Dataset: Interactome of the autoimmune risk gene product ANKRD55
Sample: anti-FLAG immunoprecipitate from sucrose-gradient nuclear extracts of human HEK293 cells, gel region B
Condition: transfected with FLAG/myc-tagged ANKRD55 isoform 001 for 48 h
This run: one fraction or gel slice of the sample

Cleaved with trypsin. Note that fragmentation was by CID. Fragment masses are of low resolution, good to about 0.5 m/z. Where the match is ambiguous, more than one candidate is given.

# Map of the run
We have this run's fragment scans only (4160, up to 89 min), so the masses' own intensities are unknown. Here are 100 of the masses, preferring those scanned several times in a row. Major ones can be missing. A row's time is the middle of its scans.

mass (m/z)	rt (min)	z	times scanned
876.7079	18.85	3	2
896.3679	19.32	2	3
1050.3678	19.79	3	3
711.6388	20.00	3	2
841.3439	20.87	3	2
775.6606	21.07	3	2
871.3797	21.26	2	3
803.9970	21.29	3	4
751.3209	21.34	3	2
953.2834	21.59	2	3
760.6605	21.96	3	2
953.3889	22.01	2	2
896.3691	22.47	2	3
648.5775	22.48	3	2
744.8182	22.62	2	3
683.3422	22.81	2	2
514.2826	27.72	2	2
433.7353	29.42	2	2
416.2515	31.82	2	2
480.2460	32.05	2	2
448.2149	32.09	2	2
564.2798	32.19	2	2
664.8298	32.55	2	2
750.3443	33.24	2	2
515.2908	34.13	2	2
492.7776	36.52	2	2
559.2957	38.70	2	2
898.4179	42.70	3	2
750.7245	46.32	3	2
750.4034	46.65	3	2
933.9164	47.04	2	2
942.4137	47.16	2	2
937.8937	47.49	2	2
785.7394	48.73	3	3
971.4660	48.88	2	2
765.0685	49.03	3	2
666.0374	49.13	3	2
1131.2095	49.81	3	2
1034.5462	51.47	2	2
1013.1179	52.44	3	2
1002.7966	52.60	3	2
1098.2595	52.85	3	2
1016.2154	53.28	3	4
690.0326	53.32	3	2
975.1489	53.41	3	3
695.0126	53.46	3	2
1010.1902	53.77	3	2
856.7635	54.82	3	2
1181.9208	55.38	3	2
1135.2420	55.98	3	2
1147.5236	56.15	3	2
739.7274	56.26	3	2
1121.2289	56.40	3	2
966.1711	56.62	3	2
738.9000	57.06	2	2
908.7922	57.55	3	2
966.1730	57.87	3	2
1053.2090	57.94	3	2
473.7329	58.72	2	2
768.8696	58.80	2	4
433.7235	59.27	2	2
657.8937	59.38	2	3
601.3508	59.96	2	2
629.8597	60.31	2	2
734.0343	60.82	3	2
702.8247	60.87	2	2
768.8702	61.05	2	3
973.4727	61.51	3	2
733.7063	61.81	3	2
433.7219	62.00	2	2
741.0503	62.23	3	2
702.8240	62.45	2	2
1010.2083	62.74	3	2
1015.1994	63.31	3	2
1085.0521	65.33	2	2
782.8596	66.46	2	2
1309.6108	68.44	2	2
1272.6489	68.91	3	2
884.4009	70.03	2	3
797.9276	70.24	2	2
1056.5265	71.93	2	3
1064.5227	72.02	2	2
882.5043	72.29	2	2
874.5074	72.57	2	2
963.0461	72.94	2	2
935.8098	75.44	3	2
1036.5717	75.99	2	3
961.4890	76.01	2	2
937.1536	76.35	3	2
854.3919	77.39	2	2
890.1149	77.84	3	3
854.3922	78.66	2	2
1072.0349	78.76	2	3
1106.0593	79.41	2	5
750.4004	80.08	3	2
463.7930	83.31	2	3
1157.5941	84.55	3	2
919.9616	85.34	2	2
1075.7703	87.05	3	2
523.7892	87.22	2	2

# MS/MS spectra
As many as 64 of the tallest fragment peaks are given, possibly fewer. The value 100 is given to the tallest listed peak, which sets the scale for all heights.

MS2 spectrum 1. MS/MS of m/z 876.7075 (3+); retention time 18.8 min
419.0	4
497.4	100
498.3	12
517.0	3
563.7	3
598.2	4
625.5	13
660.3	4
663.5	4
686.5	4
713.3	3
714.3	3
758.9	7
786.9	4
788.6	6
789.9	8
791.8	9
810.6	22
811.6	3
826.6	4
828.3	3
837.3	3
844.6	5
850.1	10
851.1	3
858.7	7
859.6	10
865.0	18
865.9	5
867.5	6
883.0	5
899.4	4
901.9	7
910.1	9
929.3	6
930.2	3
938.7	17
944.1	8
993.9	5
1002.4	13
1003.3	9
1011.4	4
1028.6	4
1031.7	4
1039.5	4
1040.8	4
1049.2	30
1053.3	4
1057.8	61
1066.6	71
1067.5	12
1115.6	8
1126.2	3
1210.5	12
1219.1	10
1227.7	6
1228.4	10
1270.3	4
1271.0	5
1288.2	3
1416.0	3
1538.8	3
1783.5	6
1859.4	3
Matches:
  EDGNEEDKENQGDETQGQQPPQR: 0.90
From: Y-box-binding protein 1 (YBX1, P67809)
Identified fragments: 497.4 = y4, 625.5 = y5, 810.6 = y7, 1039.5 = y9, 791.8 = y14++, 910.1 = b16++, 1002.4 = b18++, 1066.6 = b19++, 1227.7 = b22++, 899.4 = b8-H2O, 1028.6 = b9-H2O, 1057.8 = b19-H2O++, 938.7 = y8 or b17++, 498.3 = y4 iso1, 811.6 = y7 iso1

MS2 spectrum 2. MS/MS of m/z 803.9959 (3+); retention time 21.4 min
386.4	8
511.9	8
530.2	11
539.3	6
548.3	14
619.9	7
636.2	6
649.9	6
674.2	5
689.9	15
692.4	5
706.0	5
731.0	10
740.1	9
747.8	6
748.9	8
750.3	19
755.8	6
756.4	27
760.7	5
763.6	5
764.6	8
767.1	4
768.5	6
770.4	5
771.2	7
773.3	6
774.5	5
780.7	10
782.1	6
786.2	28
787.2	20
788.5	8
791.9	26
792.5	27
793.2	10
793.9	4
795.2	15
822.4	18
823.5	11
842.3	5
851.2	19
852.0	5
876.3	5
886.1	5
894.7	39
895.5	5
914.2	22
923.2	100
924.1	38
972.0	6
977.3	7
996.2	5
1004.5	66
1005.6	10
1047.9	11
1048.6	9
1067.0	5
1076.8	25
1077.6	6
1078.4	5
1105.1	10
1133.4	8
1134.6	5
Matches:
  GSGGGSYGSGGGGGGHGSYGSGSSSGGYR: 0.99
From: Keratin, type II cytoskeletal 1 (KRT1, P04264) (or a close relative), a common contaminant
Identified fragments: 770.4 = y8, 793.9 = y18++, 822.4 = y19++, 851.2 = y20++, 894.7 = y21++, 923.2 = y22++, 1004.5 = y23++, 1047.9 = y24++, 1076.8 = y25++, 1105.1 = y26++, 1133.4 = y27++, 748.9 = b19++, 548.3 = b7-H2O, 756.4 = y17-H2O++ or y27+++

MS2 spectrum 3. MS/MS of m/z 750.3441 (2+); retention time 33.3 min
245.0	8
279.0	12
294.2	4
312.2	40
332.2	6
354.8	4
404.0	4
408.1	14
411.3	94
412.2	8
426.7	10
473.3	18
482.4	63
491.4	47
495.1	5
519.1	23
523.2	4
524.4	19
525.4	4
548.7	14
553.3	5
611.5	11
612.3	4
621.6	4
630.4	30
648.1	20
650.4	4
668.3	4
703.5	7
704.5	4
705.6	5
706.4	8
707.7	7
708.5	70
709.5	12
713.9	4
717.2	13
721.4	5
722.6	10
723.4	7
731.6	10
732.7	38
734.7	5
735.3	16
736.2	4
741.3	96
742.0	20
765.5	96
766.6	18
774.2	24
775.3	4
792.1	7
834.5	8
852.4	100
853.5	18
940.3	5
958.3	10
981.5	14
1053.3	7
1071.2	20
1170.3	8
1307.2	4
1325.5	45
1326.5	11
Matches:
  [Gln->pyro-Glu]-QEYDESGPSIVHR: 0.99
From: Actin, cytoplasmic 2 (ACTG1, P63261) (or a close relative)
Identified fragments: 312.2 = y2, 411.3 = y3, 524.4 = y4, 611.5 = y5, 708.5 = y6, 354.8 = y6++, 765.5 = y7, 852.4 = y8, 426.7 = y8++, 981.5 = y9, 491.4 = y9++, 548.7 = y10++, 404.0 = b3, 519.1 = b4, 648.1 = b5, 735.3 = b6, 792.1 = b7, 1325.5 = b12, 294.2 = y2-H2O, 834.5 = y8-H2O, 482.4 = y9-H2O++, 717.2 = b6-H2O, 774.2 = b7-H2O, 958.3 = b9-H2O, 630.4 = y11++ or b5-H2O, 741.3 = precursor-H2O++, 412.2 = y3 iso1, 525.4 = y4 iso1, 612.3 = y5 iso1, 709.5 = y6 iso1, 736.2 = b6 iso1, 766.6 = y7 iso1, 853.5 = y8 iso1, 1326.5 = b12 iso1

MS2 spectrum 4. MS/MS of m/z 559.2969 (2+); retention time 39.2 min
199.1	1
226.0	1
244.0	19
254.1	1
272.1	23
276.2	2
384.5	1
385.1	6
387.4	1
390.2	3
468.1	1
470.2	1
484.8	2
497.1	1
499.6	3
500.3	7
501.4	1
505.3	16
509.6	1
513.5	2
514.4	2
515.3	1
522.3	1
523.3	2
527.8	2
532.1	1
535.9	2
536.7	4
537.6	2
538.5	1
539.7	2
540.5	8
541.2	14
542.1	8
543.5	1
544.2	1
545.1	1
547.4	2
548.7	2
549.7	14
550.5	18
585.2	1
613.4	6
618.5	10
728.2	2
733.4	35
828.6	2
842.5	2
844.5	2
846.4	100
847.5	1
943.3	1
Matches:
  [Carbamidomethyl]-TLLDIDNTR: 0.65
From: Keratin, type I cytoskeletal 9 (KRT9, P35527) (or a close relative), a common contaminant, if the peptide is right
Identified fragments: 390.2 = y3, 505.3 = y4, 618.5 = y5, 733.4 = y6, 846.4 = y7, 272.1 = b2, 385.1 = b3, 500.3 = b4, 613.4 = b5, 244.0 = y4-H2O++ or a2, 550.5 = precursor-H2O++, 501.4 = b4 iso1, 847.5 = y7 iso1

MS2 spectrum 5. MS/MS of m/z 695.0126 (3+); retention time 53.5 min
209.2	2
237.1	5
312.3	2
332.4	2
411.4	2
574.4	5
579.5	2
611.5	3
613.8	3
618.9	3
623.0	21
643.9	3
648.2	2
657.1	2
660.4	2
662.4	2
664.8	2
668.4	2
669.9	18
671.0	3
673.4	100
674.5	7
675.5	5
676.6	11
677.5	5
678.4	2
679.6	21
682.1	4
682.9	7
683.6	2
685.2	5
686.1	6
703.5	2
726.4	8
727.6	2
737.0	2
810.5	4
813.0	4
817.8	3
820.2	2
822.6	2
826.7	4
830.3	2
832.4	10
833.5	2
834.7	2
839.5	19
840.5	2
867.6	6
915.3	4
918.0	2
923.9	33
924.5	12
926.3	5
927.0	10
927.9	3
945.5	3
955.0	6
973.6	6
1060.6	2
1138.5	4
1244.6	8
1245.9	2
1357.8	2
Matches:
  HVINFDLPSDIEEYVHR: 0.99
From: ATP-dependent RNA helicase DDX3X (DDX3X, O00571) (or a close relative)
Identified fragments: 703.5 = y5, 832.4 = y6, 945.5 = y7, 1060.6 = y8, 1244.6 = y10, 623.0 = y10++, 1357.8 = y11, 679.6 = y11++, 737.0 = y12++, 810.5 = y13++, 867.6 = y14++, 923.9 = y15++, 973.6 = y16++, 237.1 = b2, 726.4 = b6, 839.5 = b7, 1138.5 = b10, 955.0 = b16++, 209.2 = a2, 727.6 = b6 iso1, 833.5 = y6 iso1, 840.5 = b7 iso1

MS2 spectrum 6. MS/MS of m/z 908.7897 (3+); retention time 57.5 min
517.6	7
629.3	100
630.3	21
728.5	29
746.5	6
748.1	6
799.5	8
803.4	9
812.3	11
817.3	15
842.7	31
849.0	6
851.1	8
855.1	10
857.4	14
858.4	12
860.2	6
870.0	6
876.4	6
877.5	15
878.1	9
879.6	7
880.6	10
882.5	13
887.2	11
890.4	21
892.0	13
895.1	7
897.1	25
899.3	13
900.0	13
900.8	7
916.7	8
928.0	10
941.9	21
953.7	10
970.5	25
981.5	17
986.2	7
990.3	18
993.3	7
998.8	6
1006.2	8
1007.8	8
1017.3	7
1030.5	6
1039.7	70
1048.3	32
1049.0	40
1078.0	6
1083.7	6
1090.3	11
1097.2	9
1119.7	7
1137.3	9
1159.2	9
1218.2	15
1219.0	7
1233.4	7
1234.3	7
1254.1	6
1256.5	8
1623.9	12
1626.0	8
Matches:
  EKPYFPIPEEYTFIQNVPLEDR: 0.99
From: Heterogeneous nuclear ribonucleoprotein U (HNRNPU, Q00839)
Identified fragments: 629.3 = y5, 728.5 = y6, 842.7 = y7, 970.5 = y8, 1623.9 = y13, 1234.3 = y20++, 878.1 = b14++, 941.9 = b15++, 1048.3 = b17++, 1097.2 = b18++, 1218.2 = b20++, 916.7 = y15-H2O++, 857.4 = b7-H2O, 990.3 = b16-H2O++, 1039.7 = b17-H2O++, 630.3 = y5 iso1

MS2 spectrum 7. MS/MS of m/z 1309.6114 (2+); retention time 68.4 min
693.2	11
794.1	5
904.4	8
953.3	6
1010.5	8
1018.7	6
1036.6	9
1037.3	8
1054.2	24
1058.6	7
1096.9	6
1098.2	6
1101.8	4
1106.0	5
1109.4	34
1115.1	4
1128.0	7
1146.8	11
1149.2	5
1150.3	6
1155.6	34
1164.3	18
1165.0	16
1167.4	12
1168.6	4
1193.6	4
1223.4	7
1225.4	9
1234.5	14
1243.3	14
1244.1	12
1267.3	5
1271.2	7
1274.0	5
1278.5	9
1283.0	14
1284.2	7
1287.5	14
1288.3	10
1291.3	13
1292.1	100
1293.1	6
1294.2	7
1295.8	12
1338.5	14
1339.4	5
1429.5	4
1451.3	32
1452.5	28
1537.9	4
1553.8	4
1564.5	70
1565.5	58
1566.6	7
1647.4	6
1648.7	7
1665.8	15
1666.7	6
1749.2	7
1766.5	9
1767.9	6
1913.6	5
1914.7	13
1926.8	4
Matches:
  YREEDTSEVNDIITTFDSIVGTN: 0.99
From: Ankyrin repeat domain-containing protein 55 (ANKRD55, Q3KP44)
Identified fragments: 953.3 = y9, 1054.2 = y10, 1167.4 = y11, 693.2 = b5, 794.1 = b6, 1010.5 = b8, 1109.4 = b9, 1223.4 = b10, 1338.5 = b11, 1451.3 = b12, 1564.5 = b13, 1665.8 = b14, 1766.5 = b15, 1913.6 = b16, 1164.3 = b20++, 1037.3 = y10-NH3, 1648.7 = b14-NH3, 1155.6 = b20-H2O++, 1168.6 = y11 iso1, 1339.4 = b11 iso1, 1452.5 = b12 iso1, 1565.5 = b13 iso1, 1666.7 = b14 iso1

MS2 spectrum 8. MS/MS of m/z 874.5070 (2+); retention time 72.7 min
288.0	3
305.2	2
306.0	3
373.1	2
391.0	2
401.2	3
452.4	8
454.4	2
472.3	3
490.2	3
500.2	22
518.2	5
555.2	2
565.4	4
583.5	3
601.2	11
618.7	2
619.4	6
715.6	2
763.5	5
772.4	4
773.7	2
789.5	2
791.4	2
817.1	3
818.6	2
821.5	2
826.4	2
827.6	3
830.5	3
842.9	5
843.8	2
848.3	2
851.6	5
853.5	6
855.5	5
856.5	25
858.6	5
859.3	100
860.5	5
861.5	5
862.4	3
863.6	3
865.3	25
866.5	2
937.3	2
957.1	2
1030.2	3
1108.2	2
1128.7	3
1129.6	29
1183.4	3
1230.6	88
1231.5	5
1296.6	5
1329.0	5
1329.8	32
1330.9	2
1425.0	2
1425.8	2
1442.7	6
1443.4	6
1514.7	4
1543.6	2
Matches:
  GM[Oxidation]TLVTPLQLLLFASK: 0.99
From: ATP-dependent RNA helicase A (DHX9, Q08211)
Identified fragments: 305.2 = y3, 452.4 = y4, 791.4 = y7, 1129.6 = y10, 1230.6 = y11, 1329.8 = y12, 1442.7 = y13, 772.4 = y14++, 306.0 = b3, 518.2 = b5, 619.4 = b6, 1183.4 = b11, 1296.6 = b12, 1514.7 = b14, 401.2 = b4-H2O, 500.2 = b5-H2O, 601.2 = b6-H2O, 391.0 = a4, 490.2 = a5, 865.3 = precursor-H2O++, 1231.5 = y11 iso1, 1330.9 = y12 iso1

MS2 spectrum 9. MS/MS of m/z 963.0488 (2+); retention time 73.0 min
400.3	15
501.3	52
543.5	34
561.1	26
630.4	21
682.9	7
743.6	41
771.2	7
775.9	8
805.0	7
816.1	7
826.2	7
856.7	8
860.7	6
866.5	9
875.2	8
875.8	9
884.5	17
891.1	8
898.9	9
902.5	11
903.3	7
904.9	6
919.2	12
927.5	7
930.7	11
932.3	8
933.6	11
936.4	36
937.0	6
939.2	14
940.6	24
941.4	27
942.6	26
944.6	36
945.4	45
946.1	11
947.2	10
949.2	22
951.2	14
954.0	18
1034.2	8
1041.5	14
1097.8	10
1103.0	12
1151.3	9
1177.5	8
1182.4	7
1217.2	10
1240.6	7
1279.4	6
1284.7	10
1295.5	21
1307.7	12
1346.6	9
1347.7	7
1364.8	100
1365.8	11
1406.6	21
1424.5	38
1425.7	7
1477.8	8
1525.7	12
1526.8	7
Matches:
  TGAFALPILNALLETPQR: 0.99
From: Probable ATP-dependent RNA helicase DDX47 (DDX47, Q9H0S4)
Identified fragments: 400.3 = y3, 501.3 = y4, 743.6 = y6, 927.5 = y8, 1041.5 = y9, 1364.8 = y12, 682.9 = y12++, 1477.8 = y13, 561.1 = b6, 771.2 = b8, 884.5 = b9, 1525.7 = b15, 875.2 = y16-H2O++, 543.5 = b6-H2O, 866.5 = b9-H2O, 630.4 = y5 or a7, 954.0 = precursor-H2O++, 1365.8 = y12 iso1, 1526.8 = b15 iso1

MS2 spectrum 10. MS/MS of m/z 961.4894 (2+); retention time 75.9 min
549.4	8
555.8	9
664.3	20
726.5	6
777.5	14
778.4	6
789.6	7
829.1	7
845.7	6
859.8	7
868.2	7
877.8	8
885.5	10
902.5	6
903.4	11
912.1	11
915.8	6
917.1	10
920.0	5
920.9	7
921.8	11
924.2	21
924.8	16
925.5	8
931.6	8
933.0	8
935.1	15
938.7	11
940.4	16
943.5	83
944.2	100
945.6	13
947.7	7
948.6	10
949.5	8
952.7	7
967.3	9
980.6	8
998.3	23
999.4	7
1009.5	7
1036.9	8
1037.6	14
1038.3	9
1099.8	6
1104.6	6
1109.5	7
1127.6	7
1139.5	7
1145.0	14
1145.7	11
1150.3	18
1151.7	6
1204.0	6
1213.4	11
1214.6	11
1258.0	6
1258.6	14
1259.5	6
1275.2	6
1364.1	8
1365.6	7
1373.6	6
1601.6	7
Matches:
  DQEGQDVLLFIDNIFR: 0.90
From: ATP synthase F(1) complex subunit beta, mitochondrial (ATP5F1B, P06576)
Identified fragments: 549.4 = y4, 664.3 = y5, 777.5 = y6, 1037.6 = y8, 885.5 = b8, 998.3 = b9, 1145.7 = b10, 1258.6 = b11, 1373.6 = b12, 980.6 = b9-H2O, 1127.6 = b10-H2O, 952.7 = precursor-H2O++, 778.4 = y6 iso1, 999.4 = b9 iso1, 1259.5 = b11 iso1

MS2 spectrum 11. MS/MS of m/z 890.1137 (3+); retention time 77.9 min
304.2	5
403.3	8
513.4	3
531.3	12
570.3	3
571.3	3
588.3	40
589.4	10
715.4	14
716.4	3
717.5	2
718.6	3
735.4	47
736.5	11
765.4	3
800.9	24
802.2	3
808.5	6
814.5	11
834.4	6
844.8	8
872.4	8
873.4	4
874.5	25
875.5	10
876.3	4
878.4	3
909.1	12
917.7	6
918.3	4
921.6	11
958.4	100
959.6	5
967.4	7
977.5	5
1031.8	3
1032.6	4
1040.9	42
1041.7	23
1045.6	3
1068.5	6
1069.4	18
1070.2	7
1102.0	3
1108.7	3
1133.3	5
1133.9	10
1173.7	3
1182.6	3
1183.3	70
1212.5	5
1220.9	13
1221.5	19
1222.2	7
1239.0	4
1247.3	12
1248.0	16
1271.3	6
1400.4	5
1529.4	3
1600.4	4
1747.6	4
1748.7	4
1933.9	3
Matches:
  NLPQYVSNELLEEAFSVFGQVER: 0.99
From: Non-POU domain-containing octamer-binding protein (NONO, Q15233)
Identified fragments: 304.2 = y2, 403.3 = y3, 531.3 = y4, 588.3 = y5, 735.4 = y6, 834.4 = y7, 921.6 = y8, 1068.5 = y9, 977.5 = y17++, 1108.7 = y19++, 1221.5 = y21++, 715.4 = b6, 1045.6 = b9, 765.4 = b13++, 800.9 = b14++, 874.5 = b15++, 1933.9 = b17, 1040.9 = b18++, 1069.4 = b19++, 1133.9 = b20++, 1183.3 = b21++, 1248.0 = b22++, 513.4 = y4-H2O, 571.3 = y5-NH3, 909.1 = b16-H2O++, 958.4 = b17-H2O++, 589.4 = y5 iso1, 716.4 = b6 iso1, 736.5 = y6 iso1

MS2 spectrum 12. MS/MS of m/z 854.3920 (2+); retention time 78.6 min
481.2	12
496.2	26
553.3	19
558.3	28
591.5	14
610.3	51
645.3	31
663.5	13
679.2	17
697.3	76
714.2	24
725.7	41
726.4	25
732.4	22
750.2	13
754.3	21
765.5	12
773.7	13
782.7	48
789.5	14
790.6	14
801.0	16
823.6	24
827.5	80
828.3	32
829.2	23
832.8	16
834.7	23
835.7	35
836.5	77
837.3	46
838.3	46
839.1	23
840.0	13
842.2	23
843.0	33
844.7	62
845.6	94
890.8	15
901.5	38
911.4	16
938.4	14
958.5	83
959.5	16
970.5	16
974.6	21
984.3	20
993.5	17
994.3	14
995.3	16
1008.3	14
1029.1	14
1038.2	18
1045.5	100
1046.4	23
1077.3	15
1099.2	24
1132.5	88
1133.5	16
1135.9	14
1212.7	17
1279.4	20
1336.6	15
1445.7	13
Matches:
  GSLGGGFSSGGFSGGSFSR: 0.99
From: Keratin, type I cytoskeletal 10 (KRT10, P13645) (or a close relative), a common contaminant
Identified fragments: 496.2 = y4, 553.3 = y5, 610.3 = y6, 697.3 = y7, 901.5 = y9, 958.5 = y10, 1045.5 = y11, 1132.5 = y12, 1336.6 = y14, 725.7 = y16++, 782.7 = y17++, 750.2 = b9, 1212.7 = b15, 558.3 = b7-H2O, 645.3 = b8-H2O, 732.4 = b9-H2O, 993.5 = b12-H2O, 845.6 = precursor-H2O++, 959.5 = y10 iso1, 1046.4 = y11 iso1, 1133.5 = y12 iso1

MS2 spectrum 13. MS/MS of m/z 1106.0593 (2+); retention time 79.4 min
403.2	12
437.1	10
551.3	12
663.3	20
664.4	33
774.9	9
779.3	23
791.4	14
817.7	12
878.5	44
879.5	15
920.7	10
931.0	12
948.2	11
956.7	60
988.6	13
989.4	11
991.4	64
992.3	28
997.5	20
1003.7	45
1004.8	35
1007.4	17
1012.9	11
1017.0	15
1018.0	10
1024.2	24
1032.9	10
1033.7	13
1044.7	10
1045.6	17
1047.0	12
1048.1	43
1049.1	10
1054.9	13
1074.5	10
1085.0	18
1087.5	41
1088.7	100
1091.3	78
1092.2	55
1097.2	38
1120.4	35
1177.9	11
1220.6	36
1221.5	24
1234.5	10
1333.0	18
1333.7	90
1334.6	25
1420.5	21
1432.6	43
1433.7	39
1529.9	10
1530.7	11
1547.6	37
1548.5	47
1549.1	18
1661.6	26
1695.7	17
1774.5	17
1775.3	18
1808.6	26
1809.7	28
Matches:
  LGEHNIDVLEGNEQFINAAK: 0.99
From: Trypsin (P00761, Sus scrofa), a common contaminant
Identified fragments: 403.2 = y4, 663.3 = y6, 791.4 = y7, 1091.3 = y10, 1220.6 = y11, 1333.7 = y12, 1432.6 = y13, 1547.6 = y14, 1774.5 = y16, 956.7 = y17++, 437.1 = b4, 551.3 = b5, 664.4 = b6, 779.3 = b7, 878.5 = b8, 991.4 = b9, 1120.4 = b10, 1420.5 = b13, 1548.5 = b14, 1695.7 = b15, 1808.6 = b16, 997.5 = b18++, 1032.9 = b19++, 774.9 = b14++ or y14++, 1530.7 = b14-H2O or y14-NH3, 1097.2 = precursor-H2O++, 879.5 = b8 iso1, 992.3 = b9 iso1, 1092.2 = y10 iso1, 1221.5 = y11 iso1, 1334.6 = y12 iso1, 1433.7 = y13 iso1, 1775.3 = y16 iso1, 1809.7 = b16 iso1

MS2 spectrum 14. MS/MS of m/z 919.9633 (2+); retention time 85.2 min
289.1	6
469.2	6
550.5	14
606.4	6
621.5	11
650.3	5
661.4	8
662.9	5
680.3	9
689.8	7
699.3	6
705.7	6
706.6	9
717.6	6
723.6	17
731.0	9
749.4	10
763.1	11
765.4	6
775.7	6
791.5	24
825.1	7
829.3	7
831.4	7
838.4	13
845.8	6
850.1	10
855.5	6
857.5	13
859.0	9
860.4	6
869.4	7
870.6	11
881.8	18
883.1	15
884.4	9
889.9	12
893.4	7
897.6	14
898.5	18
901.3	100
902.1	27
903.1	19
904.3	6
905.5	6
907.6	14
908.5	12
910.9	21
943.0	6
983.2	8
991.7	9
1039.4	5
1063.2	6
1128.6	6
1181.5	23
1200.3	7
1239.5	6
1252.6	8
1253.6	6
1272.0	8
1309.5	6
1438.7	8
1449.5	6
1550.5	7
Matches:
  SISISVAGGGGGFGAAGGFGGR: 0.90
From: Keratin, type II cytoskeletal 2 epidermal (KRT2, P35908) (or a close relative), a common contaminant
Identified fragments: 289.1 = y3, 550.5 = y6, 621.5 = y7, 749.4 = y9, 1181.5 = y15, 1252.6 = y16, 1438.7 = y18, 910.9 = precursor-H2O++, 1253.6 = y16 iso1

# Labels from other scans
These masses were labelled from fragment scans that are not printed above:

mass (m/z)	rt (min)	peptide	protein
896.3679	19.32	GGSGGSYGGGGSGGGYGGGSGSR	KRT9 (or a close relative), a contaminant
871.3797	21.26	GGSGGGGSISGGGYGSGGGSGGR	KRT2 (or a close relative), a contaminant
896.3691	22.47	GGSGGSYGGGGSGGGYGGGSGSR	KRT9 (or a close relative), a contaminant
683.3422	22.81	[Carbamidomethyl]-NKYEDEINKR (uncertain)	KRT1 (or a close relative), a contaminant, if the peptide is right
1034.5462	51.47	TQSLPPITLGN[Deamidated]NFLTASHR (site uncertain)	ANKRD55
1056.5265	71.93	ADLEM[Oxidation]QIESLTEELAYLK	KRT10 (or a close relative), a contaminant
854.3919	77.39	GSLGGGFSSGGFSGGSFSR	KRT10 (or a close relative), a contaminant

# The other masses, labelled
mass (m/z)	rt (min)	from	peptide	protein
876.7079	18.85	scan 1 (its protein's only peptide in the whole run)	EDGNEEDKENQGDETQGQQPPQR	YBX1 (rests on one peptide)
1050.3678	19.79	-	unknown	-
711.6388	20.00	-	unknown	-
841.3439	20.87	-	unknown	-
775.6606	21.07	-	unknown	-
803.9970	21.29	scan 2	GSGGGSYGSGGGGGGHGSYGSGSSSGGYR	KRT1 (or a close relative), a contaminant
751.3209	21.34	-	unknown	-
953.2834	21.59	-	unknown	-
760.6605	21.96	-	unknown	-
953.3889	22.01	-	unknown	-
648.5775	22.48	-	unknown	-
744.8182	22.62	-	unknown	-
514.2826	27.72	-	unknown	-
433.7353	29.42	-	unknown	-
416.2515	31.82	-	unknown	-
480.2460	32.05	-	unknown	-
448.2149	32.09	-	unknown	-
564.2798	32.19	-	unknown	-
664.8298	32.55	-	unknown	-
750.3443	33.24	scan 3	[Gln->pyro-Glu]-QEYDESGPSIVHR	ACTG1 (or a close relative)
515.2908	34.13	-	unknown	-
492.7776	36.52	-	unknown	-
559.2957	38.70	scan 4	[Carbamidomethyl]-TLLDIDNTR (uncertain)	KRT9 (or a close relative), a contaminant, if the peptide is right
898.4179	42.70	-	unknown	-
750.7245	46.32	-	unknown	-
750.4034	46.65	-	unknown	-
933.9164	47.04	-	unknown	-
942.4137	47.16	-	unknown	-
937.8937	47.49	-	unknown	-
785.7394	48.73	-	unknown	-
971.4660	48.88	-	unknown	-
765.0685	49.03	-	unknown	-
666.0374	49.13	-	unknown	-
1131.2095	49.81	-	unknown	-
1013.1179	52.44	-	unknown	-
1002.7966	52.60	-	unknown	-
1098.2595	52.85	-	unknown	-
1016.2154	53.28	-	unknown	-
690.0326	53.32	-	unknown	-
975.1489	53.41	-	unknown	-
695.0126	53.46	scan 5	HVINFDLPSDIEEYVHR	DDX3X (or a close relative)
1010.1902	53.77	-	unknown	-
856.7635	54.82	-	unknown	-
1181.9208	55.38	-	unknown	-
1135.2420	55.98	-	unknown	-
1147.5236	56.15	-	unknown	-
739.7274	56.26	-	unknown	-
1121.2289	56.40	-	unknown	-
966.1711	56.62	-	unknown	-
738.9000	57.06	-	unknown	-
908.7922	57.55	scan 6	EKPYFPIPEEYTFIQNVPLEDR	HNRNPU
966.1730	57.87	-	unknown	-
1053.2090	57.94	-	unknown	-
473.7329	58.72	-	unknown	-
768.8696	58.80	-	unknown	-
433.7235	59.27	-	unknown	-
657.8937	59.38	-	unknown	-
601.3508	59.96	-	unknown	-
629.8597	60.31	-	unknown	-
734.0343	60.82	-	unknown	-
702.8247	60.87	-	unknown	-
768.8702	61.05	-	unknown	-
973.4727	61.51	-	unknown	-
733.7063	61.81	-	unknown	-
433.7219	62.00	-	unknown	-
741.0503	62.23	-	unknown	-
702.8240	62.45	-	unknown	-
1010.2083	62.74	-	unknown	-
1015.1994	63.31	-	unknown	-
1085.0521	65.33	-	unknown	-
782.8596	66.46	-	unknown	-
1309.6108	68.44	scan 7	YREEDTSEVNDIITTFDSIVGTN	ANKRD55
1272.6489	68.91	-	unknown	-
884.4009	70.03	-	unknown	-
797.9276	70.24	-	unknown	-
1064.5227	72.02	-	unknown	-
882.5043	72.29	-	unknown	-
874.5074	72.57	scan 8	GM[Oxidation]TLVTPLQLLLFASK	DHX9
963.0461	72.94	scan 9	TGAFALPILNALLETPQR	DDX47
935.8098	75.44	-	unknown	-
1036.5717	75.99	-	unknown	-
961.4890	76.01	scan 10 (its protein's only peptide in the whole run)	DQEGQDVLLFIDNIFR	ATP5F1B (rests on one peptide)
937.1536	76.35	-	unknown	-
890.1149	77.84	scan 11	NLPQYVSNELLEEAFSVFGQVER	NONO
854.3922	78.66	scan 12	GSLGGGFSSGGFSGGSFSR	KRT10 (or a close relative), a contaminant
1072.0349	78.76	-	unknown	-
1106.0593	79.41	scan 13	LGEHNIDVLEGNEQFINAAK	Trypsin (P00761) of Sus scrofa, a contaminant
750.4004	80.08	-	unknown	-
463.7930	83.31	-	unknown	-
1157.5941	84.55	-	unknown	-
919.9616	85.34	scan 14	SISISVAGGGGGFGAAGGFGGR	KRT2 (or a close relative), a contaminant
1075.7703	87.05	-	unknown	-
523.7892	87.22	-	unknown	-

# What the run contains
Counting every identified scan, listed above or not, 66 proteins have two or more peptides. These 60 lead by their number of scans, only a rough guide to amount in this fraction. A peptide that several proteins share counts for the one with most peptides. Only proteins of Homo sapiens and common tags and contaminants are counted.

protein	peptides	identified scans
Trypsin (P00761, Sus scrofa), a common contaminant	14	57
Keratin, type II cytoskeletal 1 (KRT1, P04264), a common contaminant	26	55
Keratin, type I cytoskeletal 10 (KRT10, P13645), a common contaminant	25	52
Ankyrin repeat domain-containing protein 55 (ANKRD55, Q3KP44)	30	49
Keratin, type I cytoskeletal 9 (KRT9, P35527), a common contaminant	26	42
Heat shock 70 kDa protein 1A (HSPA1A, P0DMV8)	19	27
Keratin, type II cytoskeletal 2 epidermal (KRT2, P35908), a common contaminant	19	22
Lamin-B1 (LMNB1, P20700)	16	19
Actin, cytoplasmic 2 (ACTG1, P63261) (or a close relative)	9	15
Heterogeneous nuclear ribonucleoprotein M (HNRNPM, P52272)	13	13
Heterogeneous nuclear ribonucleoprotein K (HNRNPK, P61978)	12	13
Eukaryotic initiation factor 4A-I (EIF4A1, P60842)	11	13
Keratin, type II cytoskeletal 5 (KRT5, P13647), a common contaminant	10	13
ATP-dependent RNA helicase DDX3X (DDX3X, O00571)	10	12
Nucleolar RNA helicase 2 (DDX21, Q9NR30)	11	11
Keratin, type I cytoskeletal 16 (KRT16, P08779), a common contaminant	10	11
ATPase family AAA domain-containing protein 3A (ATAD3A, Q9NVI7)	9	9
Vimentin (VIM, P08670)	9	9
ATP-dependent RNA helicase DDX39A (DDX39A, O00148)	8	9
Nuclear RNA export factor 1 (NXF1, Q9UBU9)	8	8
Probable ATP-dependent RNA helicase DDX17 (DDX17, Q92841)	7	8
Heat shock cognate 71 kDa protein (HSPA8, P11142)	7	7
RuvB-like 2 (RUVBL2, Q9Y230)	7	7
Non-POU domain-containing octamer-binding protein (NONO, Q15233)	4	7
Lamin-B2 (LMNB2, Q03252)	6	6
Tubulin beta-4B chain (TUBB4B, P68371) (or a close relative)	6	6
RNA-binding protein 14 (RBM14, Q96PK6)	5	6
ATP-dependent RNA helicase A (DHX9, Q08211)	5	6
Albumin (ALB, P02768)	5	6
Tubulin alpha-1A chain (TUBA1A, Q71U36) (or a close relative)	5	6
Insulin receptor substrate 4 (IRS4, O14654)	5	6
Apoptosis-inducing factor 1, mitochondrial (AIFM1, O95831)	5	5
RuvB-like 1 (RUVBL1, Q9Y265)	5	5
Eukaryotic initiation factor 4A-III (EIF4A3, P38919)	5	5
Probable ATP-dependent RNA helicase DDX47 (DDX47, Q9H0S4)	4	5
Heterogeneous nuclear ribonucleoprotein U (HNRNPU, Q00839)	4	4
Elongation factor 1-alpha 1 (EEF1A1, P68104) (or a close relative)	4	4
Probable ATP-dependent RNA helicase DDX5 (DDX5, P17844)	4	4
Delta(14)-sterol reductase LBR (LBR, Q14739)	4	4
T-complex protein 1 subunit alpha (TCP1, P17987)	4	4
Heterogeneous nuclear ribonucleoprotein H (HNRNPH1, P31943)	3	4
Heterogeneous nuclear ribonucleoprotein A3 (HNRNPA3, P51991)	3	4
ATPase family AAA domain-containing protein 3B (ATAD3B, Q5T9A4)	2	4
Heterogeneous nuclear ribonucleoprotein Q (SYNCRIP, O60506)	3	3
Importin subunit alpha-1 (KPNA2, P52292)	3	3
Keratin, type II cytoskeletal 6A (KRT6A, P02538), a common contaminant	3	3
ATP-binding cassette sub-family D member 3 (ABCD3, P28288)	3	3
Probable ATP-dependent RNA helicase DDX52 (DDX52, Q9Y2R4)	3	3
Desmoglein-1 (DSG1, Q02413), a common contaminant	3	3
Filaggrin-2 (FLG2, Q5D862), a common contaminant	3	3
Large ribosomal subunit protein uL3 (RPL3, P39023)	2	2
Spliceosome RNA helicase DDX39B (DDX39B, Q13838)	2	2
Eukaryotic translation initiation factor 3 subunit F (EIF3F, O00303)	2	2
ATP-dependent RNA helicase DDX54 (DDX54, Q8TDD1)	2	2
Poly [ADP-ribose] polymerase 1 (PARP1, P09874)	2	2
Ubiquitin-ribosomal protein eL40 fusion protein (UBA52, P62987) (or a close relative)	2	2
Heterogeneous nuclear ribonucleoprotein L (HNRNPL, P14866)	2	2
X-ray repair cross-complementing protein 6 (XRCC6, P12956)	2	2
Eukaryotic translation initiation factor 3 subunit L (EIF3L, Q9Y262)	2	2
Protein S100-A7 (S100A7, P31151)	2	2